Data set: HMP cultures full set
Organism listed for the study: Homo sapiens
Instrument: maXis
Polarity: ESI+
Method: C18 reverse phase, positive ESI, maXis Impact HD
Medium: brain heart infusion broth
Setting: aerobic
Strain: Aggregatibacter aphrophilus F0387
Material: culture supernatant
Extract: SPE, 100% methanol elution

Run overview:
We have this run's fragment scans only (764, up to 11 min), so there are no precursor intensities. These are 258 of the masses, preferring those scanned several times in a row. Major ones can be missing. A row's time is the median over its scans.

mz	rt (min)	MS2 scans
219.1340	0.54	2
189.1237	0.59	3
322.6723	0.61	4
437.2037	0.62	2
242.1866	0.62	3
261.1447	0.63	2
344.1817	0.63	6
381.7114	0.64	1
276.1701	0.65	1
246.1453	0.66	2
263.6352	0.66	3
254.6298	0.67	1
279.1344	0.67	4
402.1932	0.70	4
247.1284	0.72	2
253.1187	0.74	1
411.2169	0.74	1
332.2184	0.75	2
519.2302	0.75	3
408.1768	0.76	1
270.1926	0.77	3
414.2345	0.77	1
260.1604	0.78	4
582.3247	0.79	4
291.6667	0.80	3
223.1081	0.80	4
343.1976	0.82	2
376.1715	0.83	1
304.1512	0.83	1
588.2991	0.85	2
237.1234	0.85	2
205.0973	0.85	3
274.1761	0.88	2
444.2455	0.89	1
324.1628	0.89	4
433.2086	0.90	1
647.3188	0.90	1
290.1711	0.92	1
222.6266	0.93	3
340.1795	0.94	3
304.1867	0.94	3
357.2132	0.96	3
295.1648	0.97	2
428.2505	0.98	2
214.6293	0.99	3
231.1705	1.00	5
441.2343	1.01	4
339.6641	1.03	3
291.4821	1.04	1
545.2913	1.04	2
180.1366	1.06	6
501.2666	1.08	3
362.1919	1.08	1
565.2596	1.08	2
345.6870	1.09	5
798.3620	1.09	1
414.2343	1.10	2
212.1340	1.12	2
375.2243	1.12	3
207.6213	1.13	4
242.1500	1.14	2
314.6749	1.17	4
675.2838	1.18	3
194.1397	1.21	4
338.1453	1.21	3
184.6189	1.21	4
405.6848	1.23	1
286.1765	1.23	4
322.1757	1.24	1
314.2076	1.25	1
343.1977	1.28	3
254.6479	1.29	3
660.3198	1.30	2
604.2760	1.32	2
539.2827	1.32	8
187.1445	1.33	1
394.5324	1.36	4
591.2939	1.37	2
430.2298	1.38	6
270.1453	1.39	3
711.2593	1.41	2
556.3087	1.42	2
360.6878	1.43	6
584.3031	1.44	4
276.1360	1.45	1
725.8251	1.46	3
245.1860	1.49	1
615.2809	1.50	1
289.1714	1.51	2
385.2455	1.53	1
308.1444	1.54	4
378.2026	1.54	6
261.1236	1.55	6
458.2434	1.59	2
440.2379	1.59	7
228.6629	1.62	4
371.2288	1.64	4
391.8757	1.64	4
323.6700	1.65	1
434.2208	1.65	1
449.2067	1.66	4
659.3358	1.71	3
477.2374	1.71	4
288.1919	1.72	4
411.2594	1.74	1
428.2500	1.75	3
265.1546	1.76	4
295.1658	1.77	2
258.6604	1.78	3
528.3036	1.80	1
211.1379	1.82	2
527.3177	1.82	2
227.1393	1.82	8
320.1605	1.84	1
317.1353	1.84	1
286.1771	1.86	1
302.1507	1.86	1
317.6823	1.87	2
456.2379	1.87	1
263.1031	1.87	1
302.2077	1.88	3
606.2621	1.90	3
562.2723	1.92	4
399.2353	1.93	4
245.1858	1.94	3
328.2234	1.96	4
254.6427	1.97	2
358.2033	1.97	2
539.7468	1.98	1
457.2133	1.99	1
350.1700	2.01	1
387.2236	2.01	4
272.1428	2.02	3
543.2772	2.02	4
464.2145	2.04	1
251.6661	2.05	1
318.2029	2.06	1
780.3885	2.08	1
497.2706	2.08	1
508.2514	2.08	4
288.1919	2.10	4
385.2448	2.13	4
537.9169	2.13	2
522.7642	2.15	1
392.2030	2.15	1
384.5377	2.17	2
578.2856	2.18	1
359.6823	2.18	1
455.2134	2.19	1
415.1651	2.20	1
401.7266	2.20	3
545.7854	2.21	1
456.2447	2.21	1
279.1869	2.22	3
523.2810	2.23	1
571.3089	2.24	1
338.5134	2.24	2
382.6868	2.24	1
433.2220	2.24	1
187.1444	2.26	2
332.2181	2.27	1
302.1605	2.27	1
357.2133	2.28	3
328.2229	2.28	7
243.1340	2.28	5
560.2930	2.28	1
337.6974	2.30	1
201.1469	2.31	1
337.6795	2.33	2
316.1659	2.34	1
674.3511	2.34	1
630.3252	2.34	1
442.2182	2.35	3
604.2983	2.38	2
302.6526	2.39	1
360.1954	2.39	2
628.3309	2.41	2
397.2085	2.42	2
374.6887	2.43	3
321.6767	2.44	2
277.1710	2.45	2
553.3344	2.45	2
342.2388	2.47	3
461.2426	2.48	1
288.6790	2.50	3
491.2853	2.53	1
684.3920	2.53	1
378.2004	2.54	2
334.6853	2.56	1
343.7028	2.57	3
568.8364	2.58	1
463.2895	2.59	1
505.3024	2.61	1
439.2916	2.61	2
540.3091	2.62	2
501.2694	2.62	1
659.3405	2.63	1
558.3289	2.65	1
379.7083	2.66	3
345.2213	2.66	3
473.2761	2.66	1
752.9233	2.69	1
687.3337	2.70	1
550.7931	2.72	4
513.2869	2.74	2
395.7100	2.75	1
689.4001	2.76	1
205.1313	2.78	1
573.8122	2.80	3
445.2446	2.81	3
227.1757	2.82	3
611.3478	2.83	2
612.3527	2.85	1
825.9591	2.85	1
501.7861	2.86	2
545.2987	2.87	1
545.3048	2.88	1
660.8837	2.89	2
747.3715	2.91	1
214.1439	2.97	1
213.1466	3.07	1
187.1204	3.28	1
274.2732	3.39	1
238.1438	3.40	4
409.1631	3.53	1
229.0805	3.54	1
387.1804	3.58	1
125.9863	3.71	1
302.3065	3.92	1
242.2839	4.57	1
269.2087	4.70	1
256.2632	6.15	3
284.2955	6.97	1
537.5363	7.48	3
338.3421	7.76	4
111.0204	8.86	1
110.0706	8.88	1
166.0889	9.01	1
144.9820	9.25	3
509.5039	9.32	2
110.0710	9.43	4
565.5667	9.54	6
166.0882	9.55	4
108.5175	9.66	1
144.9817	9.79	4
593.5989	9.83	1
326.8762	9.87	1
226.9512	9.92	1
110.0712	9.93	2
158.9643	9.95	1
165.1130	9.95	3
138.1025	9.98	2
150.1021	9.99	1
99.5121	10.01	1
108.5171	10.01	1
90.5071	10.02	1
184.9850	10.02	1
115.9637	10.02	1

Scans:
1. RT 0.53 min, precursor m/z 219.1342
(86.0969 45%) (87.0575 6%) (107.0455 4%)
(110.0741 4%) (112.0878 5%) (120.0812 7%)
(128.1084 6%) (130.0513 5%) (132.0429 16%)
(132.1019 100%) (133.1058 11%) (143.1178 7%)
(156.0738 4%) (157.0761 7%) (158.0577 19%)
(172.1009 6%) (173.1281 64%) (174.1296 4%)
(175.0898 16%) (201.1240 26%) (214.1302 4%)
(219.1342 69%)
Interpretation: Assigned ions: 173.1281 C8H17N2O2+, 132.1019 C6H14NO2+. Tentative: Serylleucine (C9H18N2O4, [M+H]+), N(C(=O)C(N)CO)C(CC(C)C)C(=O)O, or a close isomer.

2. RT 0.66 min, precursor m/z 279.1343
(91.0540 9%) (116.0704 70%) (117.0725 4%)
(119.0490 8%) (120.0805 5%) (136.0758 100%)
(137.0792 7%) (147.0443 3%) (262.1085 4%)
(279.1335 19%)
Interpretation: Losses: H3N (ammonia) to 262.1085. Marker ions: 136.0758 tyrosine immonium, 120.0805 phenylalanine immonium, 91.0540 benzyl/tropylium. Neutral formula C14H18N2O4 ([M+H]+); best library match tyrosyl-proline, SMILES N1(C(=O)C(N)Cc2ccc(O)cc2)CCCC1C(=O)O. Isomers are not excluded.

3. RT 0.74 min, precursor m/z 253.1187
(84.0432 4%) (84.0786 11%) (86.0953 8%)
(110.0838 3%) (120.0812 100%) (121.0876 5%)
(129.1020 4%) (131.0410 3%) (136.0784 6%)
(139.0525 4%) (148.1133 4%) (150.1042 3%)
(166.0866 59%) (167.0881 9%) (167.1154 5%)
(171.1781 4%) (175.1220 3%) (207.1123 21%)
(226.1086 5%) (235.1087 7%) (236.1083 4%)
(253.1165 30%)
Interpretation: Mass differences fit CH2O2 to 207.1123. Assigned product ions: 166.0866 C9H12NO2+, 120.0812 C8H10N+. [M+H]+ of C12H16N2O4; a weak lead is Ser-phe, NC(CO)C(=O)NC(Cc1ccccc1)C(=O)O or something close to it.

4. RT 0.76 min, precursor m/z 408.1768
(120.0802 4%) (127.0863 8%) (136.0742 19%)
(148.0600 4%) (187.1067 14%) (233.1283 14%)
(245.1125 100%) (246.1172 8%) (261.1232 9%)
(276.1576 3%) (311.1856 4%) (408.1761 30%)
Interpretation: Assigned ions: 245.1125 C10H17N2O5+, 233.1283 C13H17N2O2+, 187.1067 C8H15N2O3+, 136.0742 C8H10NO+. Likely Tyr-Pro-Glu, NC(Cc1ccc(O)cc1)C(=O)N1CCCC1C(=O)NC(CCC(=O)O)C(=O)O or a close isomer (C19H25N3O7, [M+H]+).

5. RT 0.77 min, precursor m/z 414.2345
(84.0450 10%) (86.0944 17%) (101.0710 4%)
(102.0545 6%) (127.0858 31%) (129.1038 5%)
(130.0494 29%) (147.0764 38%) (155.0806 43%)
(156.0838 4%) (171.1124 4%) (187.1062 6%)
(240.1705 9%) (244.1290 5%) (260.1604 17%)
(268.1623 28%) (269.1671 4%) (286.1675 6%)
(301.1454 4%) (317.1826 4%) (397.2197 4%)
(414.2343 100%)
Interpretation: Fragments: 155.0806 C7H11N2O2+, 147.0764 C5H11N2O3+. [M+H]+ of C18H31N5O6; a weak lead is CC(C)CC(NC(=O)CNC(=O)C1CCCN1)C(=O)NC(CCC(N)=O)C(=O)O or something close to it.
Possible structures for C18H31N5O6 [M+H]+ (probability): CC(C)CC(NC(=O)CNC(=O)C1CCCN1)C(=O)NC(CCC(N)=O)C(=O)O (23%) | CCC(C)C(NC(=O)CNC(=O)C1CCCN1)C(=O)NC(CCC(N)=O)C(=O)O (in silico) (4%) | none of these (73%)

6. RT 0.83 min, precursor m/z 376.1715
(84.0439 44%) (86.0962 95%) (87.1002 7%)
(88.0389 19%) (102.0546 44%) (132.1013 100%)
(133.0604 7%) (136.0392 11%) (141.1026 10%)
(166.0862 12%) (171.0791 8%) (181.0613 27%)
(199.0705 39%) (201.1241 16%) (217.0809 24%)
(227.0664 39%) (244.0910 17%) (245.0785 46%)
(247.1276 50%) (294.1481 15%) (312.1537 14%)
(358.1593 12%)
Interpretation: Mass differences fit H2O to 358.1593, CH2O2 + H2O to 312.1537, C5H7NO3 to 247.1276. Peaks explained: 247.1276 C10H19N2O5+, 132.1013 C6H14NO2+, 86.0962 C5H12N+. [M+H]+ of C15H25N3O8; a weak lead is Glu-Asp-Ile, CCC(C)C(NC(=O)C(CC(=O)O)NC(=O)C(N)CCC(=O)O)C(=O)O or something close to it.
Possible structures for C15H25N3O8 [M+H]+ (probability): Glu-Asp-Ile, CCC(C)C(NC(=O)C(CC(=O)O)NC(=O)C(N)CCC(=O)O)C(=O)O (28%) | Glu-Asp-Leu, CC(C)CC(NC(=O)C(CC(=O)O)NC(=O)C(N)CCC(=O)O)C(=O)O (5%) | none of these (67%)

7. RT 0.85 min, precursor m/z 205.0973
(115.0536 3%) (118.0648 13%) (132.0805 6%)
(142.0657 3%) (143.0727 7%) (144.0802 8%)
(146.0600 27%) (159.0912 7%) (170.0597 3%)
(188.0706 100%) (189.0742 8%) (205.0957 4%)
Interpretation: Peaks explained: 188.0706 C11H10NO2+, 146.0600 C9H8NO+, 118.0648 C8H8N+. C11H12N2O2, seen as [M+H]+. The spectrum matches Tryptophan, NC(Cc1c[nH]c2ccccc12)C(=O)O (MSI level 2). Ambiguous: O=C(O)CNCc1c[nH]c2ccccc12 fits too.

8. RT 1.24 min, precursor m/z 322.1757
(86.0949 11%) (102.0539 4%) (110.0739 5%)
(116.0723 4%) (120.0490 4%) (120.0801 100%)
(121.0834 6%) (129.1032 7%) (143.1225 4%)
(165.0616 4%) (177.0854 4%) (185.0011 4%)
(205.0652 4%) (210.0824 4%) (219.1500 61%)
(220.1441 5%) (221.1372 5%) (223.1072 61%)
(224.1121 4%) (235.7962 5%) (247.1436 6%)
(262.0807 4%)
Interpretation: Fragment formulas: 247.1436 C14H19N2O2+, 223.1072 C11H15N2O3+, 220.1441 C12H18N3O+, 219.1500 C13H19N2O+, 120.0801 C8H10N+, 102.0539 C4H8NO2+. Likely Val-Phe-Gly, CC(C)C(N)C(=O)NC(Cc1ccccc1)C(=O)NCC(=O)O or a close isomer (C16H23N3O4, [M+H]+).

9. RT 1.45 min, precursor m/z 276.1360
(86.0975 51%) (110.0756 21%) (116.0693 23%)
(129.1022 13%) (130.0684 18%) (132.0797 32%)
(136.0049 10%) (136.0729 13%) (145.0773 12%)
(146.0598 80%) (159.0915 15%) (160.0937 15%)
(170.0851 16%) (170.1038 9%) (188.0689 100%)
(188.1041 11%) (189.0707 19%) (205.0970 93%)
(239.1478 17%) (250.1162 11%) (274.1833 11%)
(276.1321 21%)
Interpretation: Peaks explained: 205.0970 C11H13N2O2+, 188.0689 C11H10NO2+, 159.0915 C10H11N2+, 146.0598 C9H8NO+, 132.0797 C9H10N+, 116.0693 C5H10NO2+. [M+H]+ of C14H17N3O3; a weak lead is Alanyl-tryptophan, CC(N)C(=O)NC(Cc1c[nH]c2ccccc12)C(=O)O or something close to it.

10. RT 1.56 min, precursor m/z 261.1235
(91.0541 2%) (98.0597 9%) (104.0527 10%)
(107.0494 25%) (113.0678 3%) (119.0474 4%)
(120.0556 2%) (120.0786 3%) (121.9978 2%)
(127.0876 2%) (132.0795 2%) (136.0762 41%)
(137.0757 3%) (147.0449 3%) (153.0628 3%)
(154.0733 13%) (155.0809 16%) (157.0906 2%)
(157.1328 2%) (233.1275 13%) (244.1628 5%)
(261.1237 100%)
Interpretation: The precursor loses CO (carbon monoxide) to 233.1275. Marker ions: 136.0762 tyrosine immonium, 107.0494 hydroxybenzyl. Tentative: cyclo(tyrosyl-prolyl) (C14H16N2O3, [M+H]+), c1cc(CC2N=C(O)C3CCCN3C2=O)ccc1O, or a close isomer.

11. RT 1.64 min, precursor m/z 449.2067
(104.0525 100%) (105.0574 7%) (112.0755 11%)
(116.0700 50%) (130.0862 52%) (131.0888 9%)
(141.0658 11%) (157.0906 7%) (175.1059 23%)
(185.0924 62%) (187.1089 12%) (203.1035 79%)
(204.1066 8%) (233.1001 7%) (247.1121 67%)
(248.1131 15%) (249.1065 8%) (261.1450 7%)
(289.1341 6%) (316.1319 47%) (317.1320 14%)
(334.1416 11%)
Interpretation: Assigned ions: 203.1035 C8H15N2O4+, 104.0525 C4H10NS+. Likely CSCCC(NC(=O)C(NC(=O)C(N)C(C)O)C(C)O)C(=O)N1CCCC1C(=O)O or a close isomer (C18H32N4O7S, [M+H]+).

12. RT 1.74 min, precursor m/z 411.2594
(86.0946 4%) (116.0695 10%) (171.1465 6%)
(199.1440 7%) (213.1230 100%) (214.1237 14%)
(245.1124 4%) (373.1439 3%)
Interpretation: Peaks explained: 213.1230 C10H17N2O3+, 116.0695 C5H10NO2+. Likely CC(C)C(N)C(=O)NC(C(=O)N1CCCC1C(=O)N1CCCC1C(=O)O)C(C)C or a close isomer (C20H34N4O5, [M+H]+). Class: Polypeptides.

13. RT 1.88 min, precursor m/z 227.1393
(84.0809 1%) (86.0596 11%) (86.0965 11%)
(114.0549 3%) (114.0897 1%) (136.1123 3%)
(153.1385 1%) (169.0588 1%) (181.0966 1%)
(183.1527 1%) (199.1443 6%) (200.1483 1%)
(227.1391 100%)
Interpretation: Losses: CO (carbon monoxide) to 199.1443. Characteristic ions: 86.0965 leucine/isoleucine immonium. C11H18N2O3, seen as [M+H]+. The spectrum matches cyclo(L-Leu-L-4-Hyp), CC(C)CC1NC(=O)C2CC(O)CN2C1=O (MSI level 2). No standard was run, so an isomer is possible.

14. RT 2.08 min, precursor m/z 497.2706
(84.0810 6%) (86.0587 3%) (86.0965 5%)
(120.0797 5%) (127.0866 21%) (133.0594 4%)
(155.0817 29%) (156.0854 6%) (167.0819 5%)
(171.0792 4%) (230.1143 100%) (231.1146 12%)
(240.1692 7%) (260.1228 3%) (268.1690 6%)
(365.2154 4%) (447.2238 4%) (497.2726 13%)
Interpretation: [M+H]+ of C22H36N6O7; a weak lead is CCC(C)C(NC(=O)C1CCCN1C(=O)CN)C(=O)N1CCCC1C(=O)NC(CC(N)=O)C(=O)O or something close to it.

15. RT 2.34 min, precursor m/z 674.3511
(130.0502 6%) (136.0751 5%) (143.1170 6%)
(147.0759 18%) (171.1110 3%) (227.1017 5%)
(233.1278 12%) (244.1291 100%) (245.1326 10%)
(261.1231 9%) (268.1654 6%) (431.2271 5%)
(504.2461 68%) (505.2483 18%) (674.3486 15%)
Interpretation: Peaks explained: 268.1654 C13H22N3O3+, 261.1231 C14H17N2O3+, 233.1278 C13H17N2O2+, 147.0759 C5H11N2O3+. [M+H]+ of C32H47N7O9; a weak lead is CC(N)C(=O)NC(C(=O)N1CCCC1C(=O)NC(Cc1ccc(O)cc1)C(=O)N1CCCC1C(=O)NC(CCC(N)=O)C(=O)O)C(C)C or something close to it.

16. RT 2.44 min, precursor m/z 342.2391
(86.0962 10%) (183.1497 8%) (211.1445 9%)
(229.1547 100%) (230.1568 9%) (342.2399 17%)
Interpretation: [M+H]+, C17H31N3O4, CCC(C)C(N)C(=O)N1CCCC1C(=O)NC(C(=O)O)C(C)CC, diprotin A [level 2] Regioisomers cannot be ruled out by MS2.

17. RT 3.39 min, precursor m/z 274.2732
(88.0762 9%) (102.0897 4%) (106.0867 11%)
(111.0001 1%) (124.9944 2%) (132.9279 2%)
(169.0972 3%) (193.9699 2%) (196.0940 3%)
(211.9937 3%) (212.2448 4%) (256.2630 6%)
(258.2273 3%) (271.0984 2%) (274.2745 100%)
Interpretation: Mass differences fit H2O to 256.2630. Assigned product ions: 106.0867 C4H12NO2+, 88.0762 C4H10NO+. [M+H]+ of C16H35NO2; a weak lead is Lauryldiethanolamine, CCCCCCCCCCCCN(CCO)CCO or something close to it.

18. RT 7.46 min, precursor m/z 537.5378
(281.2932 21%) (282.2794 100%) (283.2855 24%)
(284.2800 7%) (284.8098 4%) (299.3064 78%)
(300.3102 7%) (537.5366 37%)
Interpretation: Assigned product ions: 299.3064 C18H39N2O+, 282.2794 C18H36NO+, 281.2932 C18H37N2+. [M+H]+ of C34H68N2O2; a weak lead is N-[2-(hexadecanoylamino)ethyl]hexadecanamide, CCCCCCCCCCCCCCCC(=O)NCCNC(=O)CCCCCCCCCCCCCCC or something close to it.

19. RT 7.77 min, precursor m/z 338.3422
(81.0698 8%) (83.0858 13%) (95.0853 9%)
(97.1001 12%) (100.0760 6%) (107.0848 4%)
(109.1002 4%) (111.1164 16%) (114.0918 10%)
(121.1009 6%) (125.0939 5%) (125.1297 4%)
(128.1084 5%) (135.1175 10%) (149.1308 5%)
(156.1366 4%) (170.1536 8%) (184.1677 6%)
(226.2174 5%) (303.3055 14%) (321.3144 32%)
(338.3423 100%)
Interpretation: Fragment formulas: 321.3144 C22H41O+, 303.3055 C22H39+, 135.1175 C10H15+, 111.1164 C8H15+, 97.1001 C7H13+, 83.0858 C6H11+. C22H43NO, seen as [M+H]+: FA 22:1 amide.

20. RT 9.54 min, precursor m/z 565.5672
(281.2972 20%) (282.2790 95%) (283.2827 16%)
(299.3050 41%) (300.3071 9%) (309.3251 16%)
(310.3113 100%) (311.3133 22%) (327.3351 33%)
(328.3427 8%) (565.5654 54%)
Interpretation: Fragments: 310.3113 C20H40NO+, 282.2790 C18H36NO+. Likely N-[2-(hexadecanoylamino)ethyl]octadecanamide, CCCCCCCCCCCCCCCCCC(=O)NCCNC(=O)CCCCCCCCCCCCCCC or a close isomer (C36H72N2O2, [M+H]+). Class: Fatty Acyls.

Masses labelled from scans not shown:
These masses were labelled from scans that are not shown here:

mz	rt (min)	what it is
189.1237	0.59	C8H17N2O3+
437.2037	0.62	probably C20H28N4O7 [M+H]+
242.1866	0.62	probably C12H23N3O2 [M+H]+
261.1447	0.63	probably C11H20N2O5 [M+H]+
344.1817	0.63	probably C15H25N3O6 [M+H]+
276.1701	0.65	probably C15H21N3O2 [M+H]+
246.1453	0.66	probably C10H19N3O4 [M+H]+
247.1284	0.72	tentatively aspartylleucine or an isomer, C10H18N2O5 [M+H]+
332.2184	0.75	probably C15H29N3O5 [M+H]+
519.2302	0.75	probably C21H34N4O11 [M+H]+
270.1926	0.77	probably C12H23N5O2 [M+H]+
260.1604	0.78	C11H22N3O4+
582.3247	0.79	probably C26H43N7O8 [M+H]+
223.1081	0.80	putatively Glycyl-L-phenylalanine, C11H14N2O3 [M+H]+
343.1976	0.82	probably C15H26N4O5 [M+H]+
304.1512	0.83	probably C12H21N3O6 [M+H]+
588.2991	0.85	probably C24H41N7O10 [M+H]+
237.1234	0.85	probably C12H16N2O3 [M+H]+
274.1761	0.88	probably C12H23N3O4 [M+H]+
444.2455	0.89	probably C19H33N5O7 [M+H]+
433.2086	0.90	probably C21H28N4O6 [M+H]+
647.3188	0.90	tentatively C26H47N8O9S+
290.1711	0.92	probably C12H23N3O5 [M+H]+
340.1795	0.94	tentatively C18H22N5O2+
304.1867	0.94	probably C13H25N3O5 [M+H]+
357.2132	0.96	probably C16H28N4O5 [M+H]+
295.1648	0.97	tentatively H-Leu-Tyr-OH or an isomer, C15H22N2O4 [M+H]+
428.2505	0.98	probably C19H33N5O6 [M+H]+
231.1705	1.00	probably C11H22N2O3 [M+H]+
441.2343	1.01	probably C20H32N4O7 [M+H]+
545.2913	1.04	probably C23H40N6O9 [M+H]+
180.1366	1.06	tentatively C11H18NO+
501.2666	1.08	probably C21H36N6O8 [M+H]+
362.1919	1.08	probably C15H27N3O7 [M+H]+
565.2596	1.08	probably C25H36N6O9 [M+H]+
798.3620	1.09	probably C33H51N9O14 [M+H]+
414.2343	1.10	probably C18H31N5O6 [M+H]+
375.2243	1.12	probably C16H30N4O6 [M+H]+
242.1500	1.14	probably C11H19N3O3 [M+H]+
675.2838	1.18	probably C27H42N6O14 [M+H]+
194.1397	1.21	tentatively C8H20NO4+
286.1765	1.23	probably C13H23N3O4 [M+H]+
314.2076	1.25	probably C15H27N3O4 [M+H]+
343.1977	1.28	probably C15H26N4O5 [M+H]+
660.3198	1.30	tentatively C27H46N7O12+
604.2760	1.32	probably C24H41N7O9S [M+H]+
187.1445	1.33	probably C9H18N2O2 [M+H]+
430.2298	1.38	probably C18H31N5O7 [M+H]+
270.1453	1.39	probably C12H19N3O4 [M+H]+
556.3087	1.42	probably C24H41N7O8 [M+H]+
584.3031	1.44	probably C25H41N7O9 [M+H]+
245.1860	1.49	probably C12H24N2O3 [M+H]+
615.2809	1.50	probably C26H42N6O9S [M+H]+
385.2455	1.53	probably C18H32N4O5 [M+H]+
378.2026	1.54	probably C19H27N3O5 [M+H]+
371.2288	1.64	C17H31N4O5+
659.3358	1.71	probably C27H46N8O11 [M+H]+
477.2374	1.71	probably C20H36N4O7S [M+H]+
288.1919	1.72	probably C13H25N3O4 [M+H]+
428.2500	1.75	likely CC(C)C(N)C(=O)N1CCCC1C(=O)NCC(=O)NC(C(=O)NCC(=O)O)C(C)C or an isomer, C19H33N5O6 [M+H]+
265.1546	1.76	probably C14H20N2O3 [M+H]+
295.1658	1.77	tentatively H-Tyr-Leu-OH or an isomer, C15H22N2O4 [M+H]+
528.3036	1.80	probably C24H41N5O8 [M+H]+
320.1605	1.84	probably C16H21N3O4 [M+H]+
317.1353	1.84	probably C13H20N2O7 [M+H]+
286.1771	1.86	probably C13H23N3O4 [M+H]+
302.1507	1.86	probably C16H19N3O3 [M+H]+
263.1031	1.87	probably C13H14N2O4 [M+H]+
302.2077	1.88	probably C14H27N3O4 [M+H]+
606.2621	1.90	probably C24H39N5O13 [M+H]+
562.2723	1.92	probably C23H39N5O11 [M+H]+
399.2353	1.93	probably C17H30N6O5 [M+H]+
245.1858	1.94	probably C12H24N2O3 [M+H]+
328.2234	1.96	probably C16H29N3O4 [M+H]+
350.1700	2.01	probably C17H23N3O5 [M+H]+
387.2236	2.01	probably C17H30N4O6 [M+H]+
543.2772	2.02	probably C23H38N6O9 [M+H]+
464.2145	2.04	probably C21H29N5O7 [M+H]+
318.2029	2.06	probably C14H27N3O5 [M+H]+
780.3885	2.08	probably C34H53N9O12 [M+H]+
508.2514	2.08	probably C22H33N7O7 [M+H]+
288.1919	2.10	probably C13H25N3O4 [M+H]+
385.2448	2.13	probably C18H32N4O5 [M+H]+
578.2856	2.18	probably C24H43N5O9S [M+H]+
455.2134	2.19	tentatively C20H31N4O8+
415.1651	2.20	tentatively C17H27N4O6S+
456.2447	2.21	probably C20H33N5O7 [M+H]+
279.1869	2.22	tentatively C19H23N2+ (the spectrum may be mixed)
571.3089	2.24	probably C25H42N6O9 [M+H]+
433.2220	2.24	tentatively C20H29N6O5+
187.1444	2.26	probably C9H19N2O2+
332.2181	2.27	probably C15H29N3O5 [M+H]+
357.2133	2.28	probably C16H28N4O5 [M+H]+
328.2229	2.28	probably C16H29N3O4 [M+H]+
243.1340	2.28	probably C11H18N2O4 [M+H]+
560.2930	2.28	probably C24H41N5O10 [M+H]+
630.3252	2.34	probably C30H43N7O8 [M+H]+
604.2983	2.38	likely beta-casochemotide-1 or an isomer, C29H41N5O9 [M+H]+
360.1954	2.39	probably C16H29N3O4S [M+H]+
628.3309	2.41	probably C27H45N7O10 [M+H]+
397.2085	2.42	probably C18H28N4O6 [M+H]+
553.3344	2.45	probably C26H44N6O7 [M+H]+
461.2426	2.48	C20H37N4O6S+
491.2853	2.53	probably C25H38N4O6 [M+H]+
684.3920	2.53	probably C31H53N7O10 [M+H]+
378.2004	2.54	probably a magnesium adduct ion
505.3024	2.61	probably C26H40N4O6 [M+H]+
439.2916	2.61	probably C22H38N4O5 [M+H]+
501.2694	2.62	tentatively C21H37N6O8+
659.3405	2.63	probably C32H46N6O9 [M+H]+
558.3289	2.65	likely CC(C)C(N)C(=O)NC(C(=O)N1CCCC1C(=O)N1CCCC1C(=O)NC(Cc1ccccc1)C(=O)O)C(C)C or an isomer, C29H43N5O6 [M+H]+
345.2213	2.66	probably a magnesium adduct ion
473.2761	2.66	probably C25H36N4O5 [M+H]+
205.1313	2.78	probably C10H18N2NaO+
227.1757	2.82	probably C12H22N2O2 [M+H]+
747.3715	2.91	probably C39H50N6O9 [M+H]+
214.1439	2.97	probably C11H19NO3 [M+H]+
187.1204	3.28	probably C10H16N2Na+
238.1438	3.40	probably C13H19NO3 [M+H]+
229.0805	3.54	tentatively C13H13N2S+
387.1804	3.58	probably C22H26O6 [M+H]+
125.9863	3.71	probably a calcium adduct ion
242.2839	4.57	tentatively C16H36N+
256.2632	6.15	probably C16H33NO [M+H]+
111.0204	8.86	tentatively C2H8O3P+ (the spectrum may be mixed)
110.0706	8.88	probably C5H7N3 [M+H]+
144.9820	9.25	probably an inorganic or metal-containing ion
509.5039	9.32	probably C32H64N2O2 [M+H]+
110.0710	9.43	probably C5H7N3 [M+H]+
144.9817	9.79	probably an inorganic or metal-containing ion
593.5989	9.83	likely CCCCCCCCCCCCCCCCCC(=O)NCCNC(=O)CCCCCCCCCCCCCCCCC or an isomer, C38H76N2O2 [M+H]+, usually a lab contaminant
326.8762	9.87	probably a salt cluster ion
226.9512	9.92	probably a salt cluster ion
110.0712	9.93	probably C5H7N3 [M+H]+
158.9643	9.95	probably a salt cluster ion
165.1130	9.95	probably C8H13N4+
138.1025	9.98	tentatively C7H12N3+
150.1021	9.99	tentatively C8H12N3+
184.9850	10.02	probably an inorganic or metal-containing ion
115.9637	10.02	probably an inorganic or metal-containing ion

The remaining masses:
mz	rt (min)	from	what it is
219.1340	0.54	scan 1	tentatively Serylleucine or an isomer, C9H18N2O4 [M+H]+
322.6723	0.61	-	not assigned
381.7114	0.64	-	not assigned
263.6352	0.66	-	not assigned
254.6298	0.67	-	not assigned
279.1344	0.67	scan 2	putatively tyrosyl-proline, C14H18N2O4 [M+H]+
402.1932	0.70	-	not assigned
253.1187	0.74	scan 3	tentatively Ser-phe or an isomer, C12H16N2O4 [M+H]+
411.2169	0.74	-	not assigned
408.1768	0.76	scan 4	likely Tyr-Pro-Glu or an isomer, C19H25N3O7 [M+H]+
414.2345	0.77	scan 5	tentatively CC(C)CC(NC(=O)CNC(=O)C1CCCN1)C(=O)NC(CCC(N)=O)C(=O)O or an isomer, C18H31N5O6 [M+H]+
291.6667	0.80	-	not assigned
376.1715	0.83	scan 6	tentatively Glu-Asp-Ile or an isomer, C15H25N3O8 [M+H]+
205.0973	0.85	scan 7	putatively Tryptophan or an isomer, C11H12N2O2 [M+H]+
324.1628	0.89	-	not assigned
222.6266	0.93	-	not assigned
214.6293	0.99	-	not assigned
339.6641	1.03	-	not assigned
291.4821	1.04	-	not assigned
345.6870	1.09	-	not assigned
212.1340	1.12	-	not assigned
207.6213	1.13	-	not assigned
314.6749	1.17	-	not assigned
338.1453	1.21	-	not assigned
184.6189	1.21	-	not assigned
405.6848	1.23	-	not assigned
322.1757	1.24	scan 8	likely Val-Phe-Gly or an isomer, C16H23N3O4 [M+H]+
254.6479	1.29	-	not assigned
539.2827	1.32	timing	probably [2M+H]+ of the molecule that gives 270.1453 (C12H19N3O4)
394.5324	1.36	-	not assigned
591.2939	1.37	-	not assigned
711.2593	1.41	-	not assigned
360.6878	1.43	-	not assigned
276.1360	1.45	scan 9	tentatively Alanyl-tryptophan or an isomer, C14H17N3O3 [M+H]+
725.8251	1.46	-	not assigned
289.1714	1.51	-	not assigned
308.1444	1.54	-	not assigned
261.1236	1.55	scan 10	tentatively cyclo(tyrosyl-prolyl) or an isomer, C14H16N2O3 [M+H]+
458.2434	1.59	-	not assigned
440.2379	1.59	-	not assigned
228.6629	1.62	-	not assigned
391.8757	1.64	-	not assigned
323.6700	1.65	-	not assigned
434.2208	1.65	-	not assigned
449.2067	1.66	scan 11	likely CSCCC(NC(=O)C(NC(=O)C(N)C(C)O)C(C)O)C(=O)N1CCCC1C(=O)O or an isomer, C18H32N4O7S [M+H]+
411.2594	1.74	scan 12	likely CC(C)C(N)C(=O)NC(C(=O)N1CCCC1C(=O)N1CCCC1C(=O)O)C(C)C or an isomer, C20H34N4O5 [M+H]+
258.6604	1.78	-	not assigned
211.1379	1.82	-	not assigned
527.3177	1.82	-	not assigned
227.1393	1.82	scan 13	putatively cyclo(L-Leu-L-4-Hyp) or an isomer, C11H18N2O3 [M+H]+
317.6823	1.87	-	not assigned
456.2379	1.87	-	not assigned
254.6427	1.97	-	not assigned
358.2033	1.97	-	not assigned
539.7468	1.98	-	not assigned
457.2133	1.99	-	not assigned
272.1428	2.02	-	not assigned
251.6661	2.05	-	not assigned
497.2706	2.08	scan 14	tentatively CCC(C)C(NC(=O)C1CCCN1C(=O)CN)C(=O)N1CCCC1C(=O)NC(CC(N)=O)C(=O)O or an isomer, C22H36N6O7 [M+H]+
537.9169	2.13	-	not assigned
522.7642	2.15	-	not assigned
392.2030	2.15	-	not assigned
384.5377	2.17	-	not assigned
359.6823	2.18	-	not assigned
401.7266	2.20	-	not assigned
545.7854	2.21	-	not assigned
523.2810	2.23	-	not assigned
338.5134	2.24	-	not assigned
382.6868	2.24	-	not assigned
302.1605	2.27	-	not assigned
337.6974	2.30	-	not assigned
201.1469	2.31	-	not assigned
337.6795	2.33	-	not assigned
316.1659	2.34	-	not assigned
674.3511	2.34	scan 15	tentatively CC(N)C(=O)NC(C(=O)N1CCCC1C(=O)NC(Cc1ccc(O)cc1)C(=O)N1CCCC1C(=O)NC(CCC(N)=O)C(=O)O)C(C)C or an isomer, C32H47N7O9 [M+H]+
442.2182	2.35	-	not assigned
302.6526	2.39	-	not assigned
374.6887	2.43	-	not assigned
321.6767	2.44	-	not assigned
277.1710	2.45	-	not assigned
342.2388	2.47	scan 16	putatively diprotin A or an isomer, C17H31N3O4 [M+H]+
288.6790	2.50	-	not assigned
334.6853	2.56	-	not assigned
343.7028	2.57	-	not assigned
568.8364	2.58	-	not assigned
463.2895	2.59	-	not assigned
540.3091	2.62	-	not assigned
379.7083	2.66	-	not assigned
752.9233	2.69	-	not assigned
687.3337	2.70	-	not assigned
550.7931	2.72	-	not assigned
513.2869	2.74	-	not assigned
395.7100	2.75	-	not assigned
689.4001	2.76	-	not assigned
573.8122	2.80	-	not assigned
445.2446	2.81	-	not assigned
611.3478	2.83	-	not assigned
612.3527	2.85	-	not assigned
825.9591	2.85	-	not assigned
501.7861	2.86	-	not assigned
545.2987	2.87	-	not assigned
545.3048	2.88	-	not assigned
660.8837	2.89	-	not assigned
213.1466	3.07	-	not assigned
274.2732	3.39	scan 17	tentatively Lauryldiethanolamine or an isomer, C16H35NO2 [M+H]+, usually a lab contaminant
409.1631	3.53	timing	probably [M+Na]+ of the molecule that gives 387.1804 (C22H26O6)
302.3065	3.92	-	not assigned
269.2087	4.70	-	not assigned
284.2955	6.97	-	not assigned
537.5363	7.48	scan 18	tentatively N-[2-(hexadecanoylamino)ethyl]hexadecanamide or an isomer, C34H68N2O2 [M+H]+, usually a lab contaminant
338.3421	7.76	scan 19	putatively FA 22:1 amide, C22H43NO [M+H]+, usually a lab contaminant
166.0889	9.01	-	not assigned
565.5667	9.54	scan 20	likely N-[2-(hexadecanoylamino)ethyl]octadecanamide or an isomer, C36H72N2O2 [M+H]+, usually a lab contaminant
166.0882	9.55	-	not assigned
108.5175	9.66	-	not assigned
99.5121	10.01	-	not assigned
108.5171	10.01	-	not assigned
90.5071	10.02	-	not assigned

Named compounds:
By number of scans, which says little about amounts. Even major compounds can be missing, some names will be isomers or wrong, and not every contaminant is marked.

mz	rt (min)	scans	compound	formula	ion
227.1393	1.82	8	putatively cyclo(L-Leu-L-4-Hyp) or an isomer	C11H18N2O3	[M+H]+
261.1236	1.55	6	tentatively cyclo(tyrosyl-prolyl) or an isomer	C14H16N2O3	[M+H]+
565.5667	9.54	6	likely N-[2-(hexadecanoylamino)ethyl]octadecanamide or an isomer, usually a lab contaminant	C36H72N2O2	[M+H]+
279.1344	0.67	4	putatively tyrosyl-proline	C14H18N2O4	[M+H]+
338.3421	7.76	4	putatively FA 22:1 amide, usually a lab contaminant	C22H43NO	[M+H]+
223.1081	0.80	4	putatively Glycyl-L-phenylalanine	C11H14N2O3	[M+H]+
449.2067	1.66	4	likely CSCCC(NC(=O)C(NC(=O)C(N)C(C)O)C(C)O)C(=O)N1CCCC1C(=O)O or an isomer	C18H32N4O7S	[M+H]+
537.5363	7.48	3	tentatively N-[2-(hexadecanoylamino)ethyl]hexadecanamide or an isomer, usually a lab contaminant	C34H68N2O2	[M+H]+
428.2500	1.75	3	likely CC(C)C(N)C(=O)N1CCCC1C(=O)NCC(=O)NC(C(=O)NCC(=O)O)C(C)C or an isomer	C19H33N5O6	[M+H]+
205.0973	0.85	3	putatively Tryptophan or an isomer	C11H12N2O2	[M+H]+
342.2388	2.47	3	putatively diprotin A or an isomer	C17H31N3O4	[M+H]+
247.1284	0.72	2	tentatively aspartylleucine or an isomer	C10H18N2O5	[M+H]+
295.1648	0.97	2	tentatively H-Leu-Tyr-OH or an isomer	C15H22N2O4	[M+H]+
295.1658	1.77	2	tentatively H-Tyr-Leu-OH or an isomer	C15H22N2O4	[M+H]+
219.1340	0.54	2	tentatively Serylleucine or an isomer	C9H18N2O4	[M+H]+
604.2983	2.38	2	likely beta-casochemotide-1 or an isomer	C29H41N5O9	[M+H]+
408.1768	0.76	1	likely Tyr-Pro-Glu or an isomer	C19H25N3O7	[M+H]+
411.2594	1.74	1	likely CC(C)C(N)C(=O)NC(C(=O)N1CCCC1C(=O)N1CCCC1C(=O)O)C(C)C or an isomer	C20H34N4O5	[M+H]+
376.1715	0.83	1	tentatively Glu-Asp-Ile or an isomer	C15H25N3O8	[M+H]+
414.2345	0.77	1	tentatively CC(C)CC(NC(=O)CNC(=O)C1CCCN1)C(=O)NC(CCC(N)=O)C(=O)O or an isomer	C18H31N5O6	[M+H]+
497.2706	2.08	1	tentatively CCC(C)C(NC(=O)C1CCCN1C(=O)CN)C(=O)N1CCCC1C(=O)NC(CC(N)=O)C(=O)O or an isomer	C22H36N6O7	[M+H]+
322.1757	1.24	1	likely Val-Phe-Gly or an isomer	C16H23N3O4	[M+H]+
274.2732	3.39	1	tentatively Lauryldiethanolamine or an isomer, usually a lab contaminant	C16H35NO2	[M+H]+
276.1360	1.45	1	tentatively Alanyl-tryptophan or an isomer	C14H17N3O3	[M+H]+
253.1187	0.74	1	tentatively Ser-phe or an isomer	C12H16N2O4	[M+H]+
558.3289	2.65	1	likely CC(C)C(N)C(=O)NC(C(=O)N1CCCC1C(=O)N1CCCC1C(=O)NC(Cc1ccccc1)C(=O)O)C(C)C or an isomer	C29H43N5O6	[M+H]+
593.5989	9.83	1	likely CCCCCCCCCCCCCCCCCC(=O)NCCNC(=O)CCCCCCCCCCCCCCCCC or an isomer, usually a lab contaminant	C38H76N2O2	[M+H]+
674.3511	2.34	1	tentatively CC(N)C(=O)NC(C(=O)N1CCCC1C(=O)NC(Cc1ccc(O)cc1)C(=O)N1CCCC1C(=O)NC(CCC(N)=O)C(=O)O)C(C)C or an isomer	C32H47N7O9	[M+H]+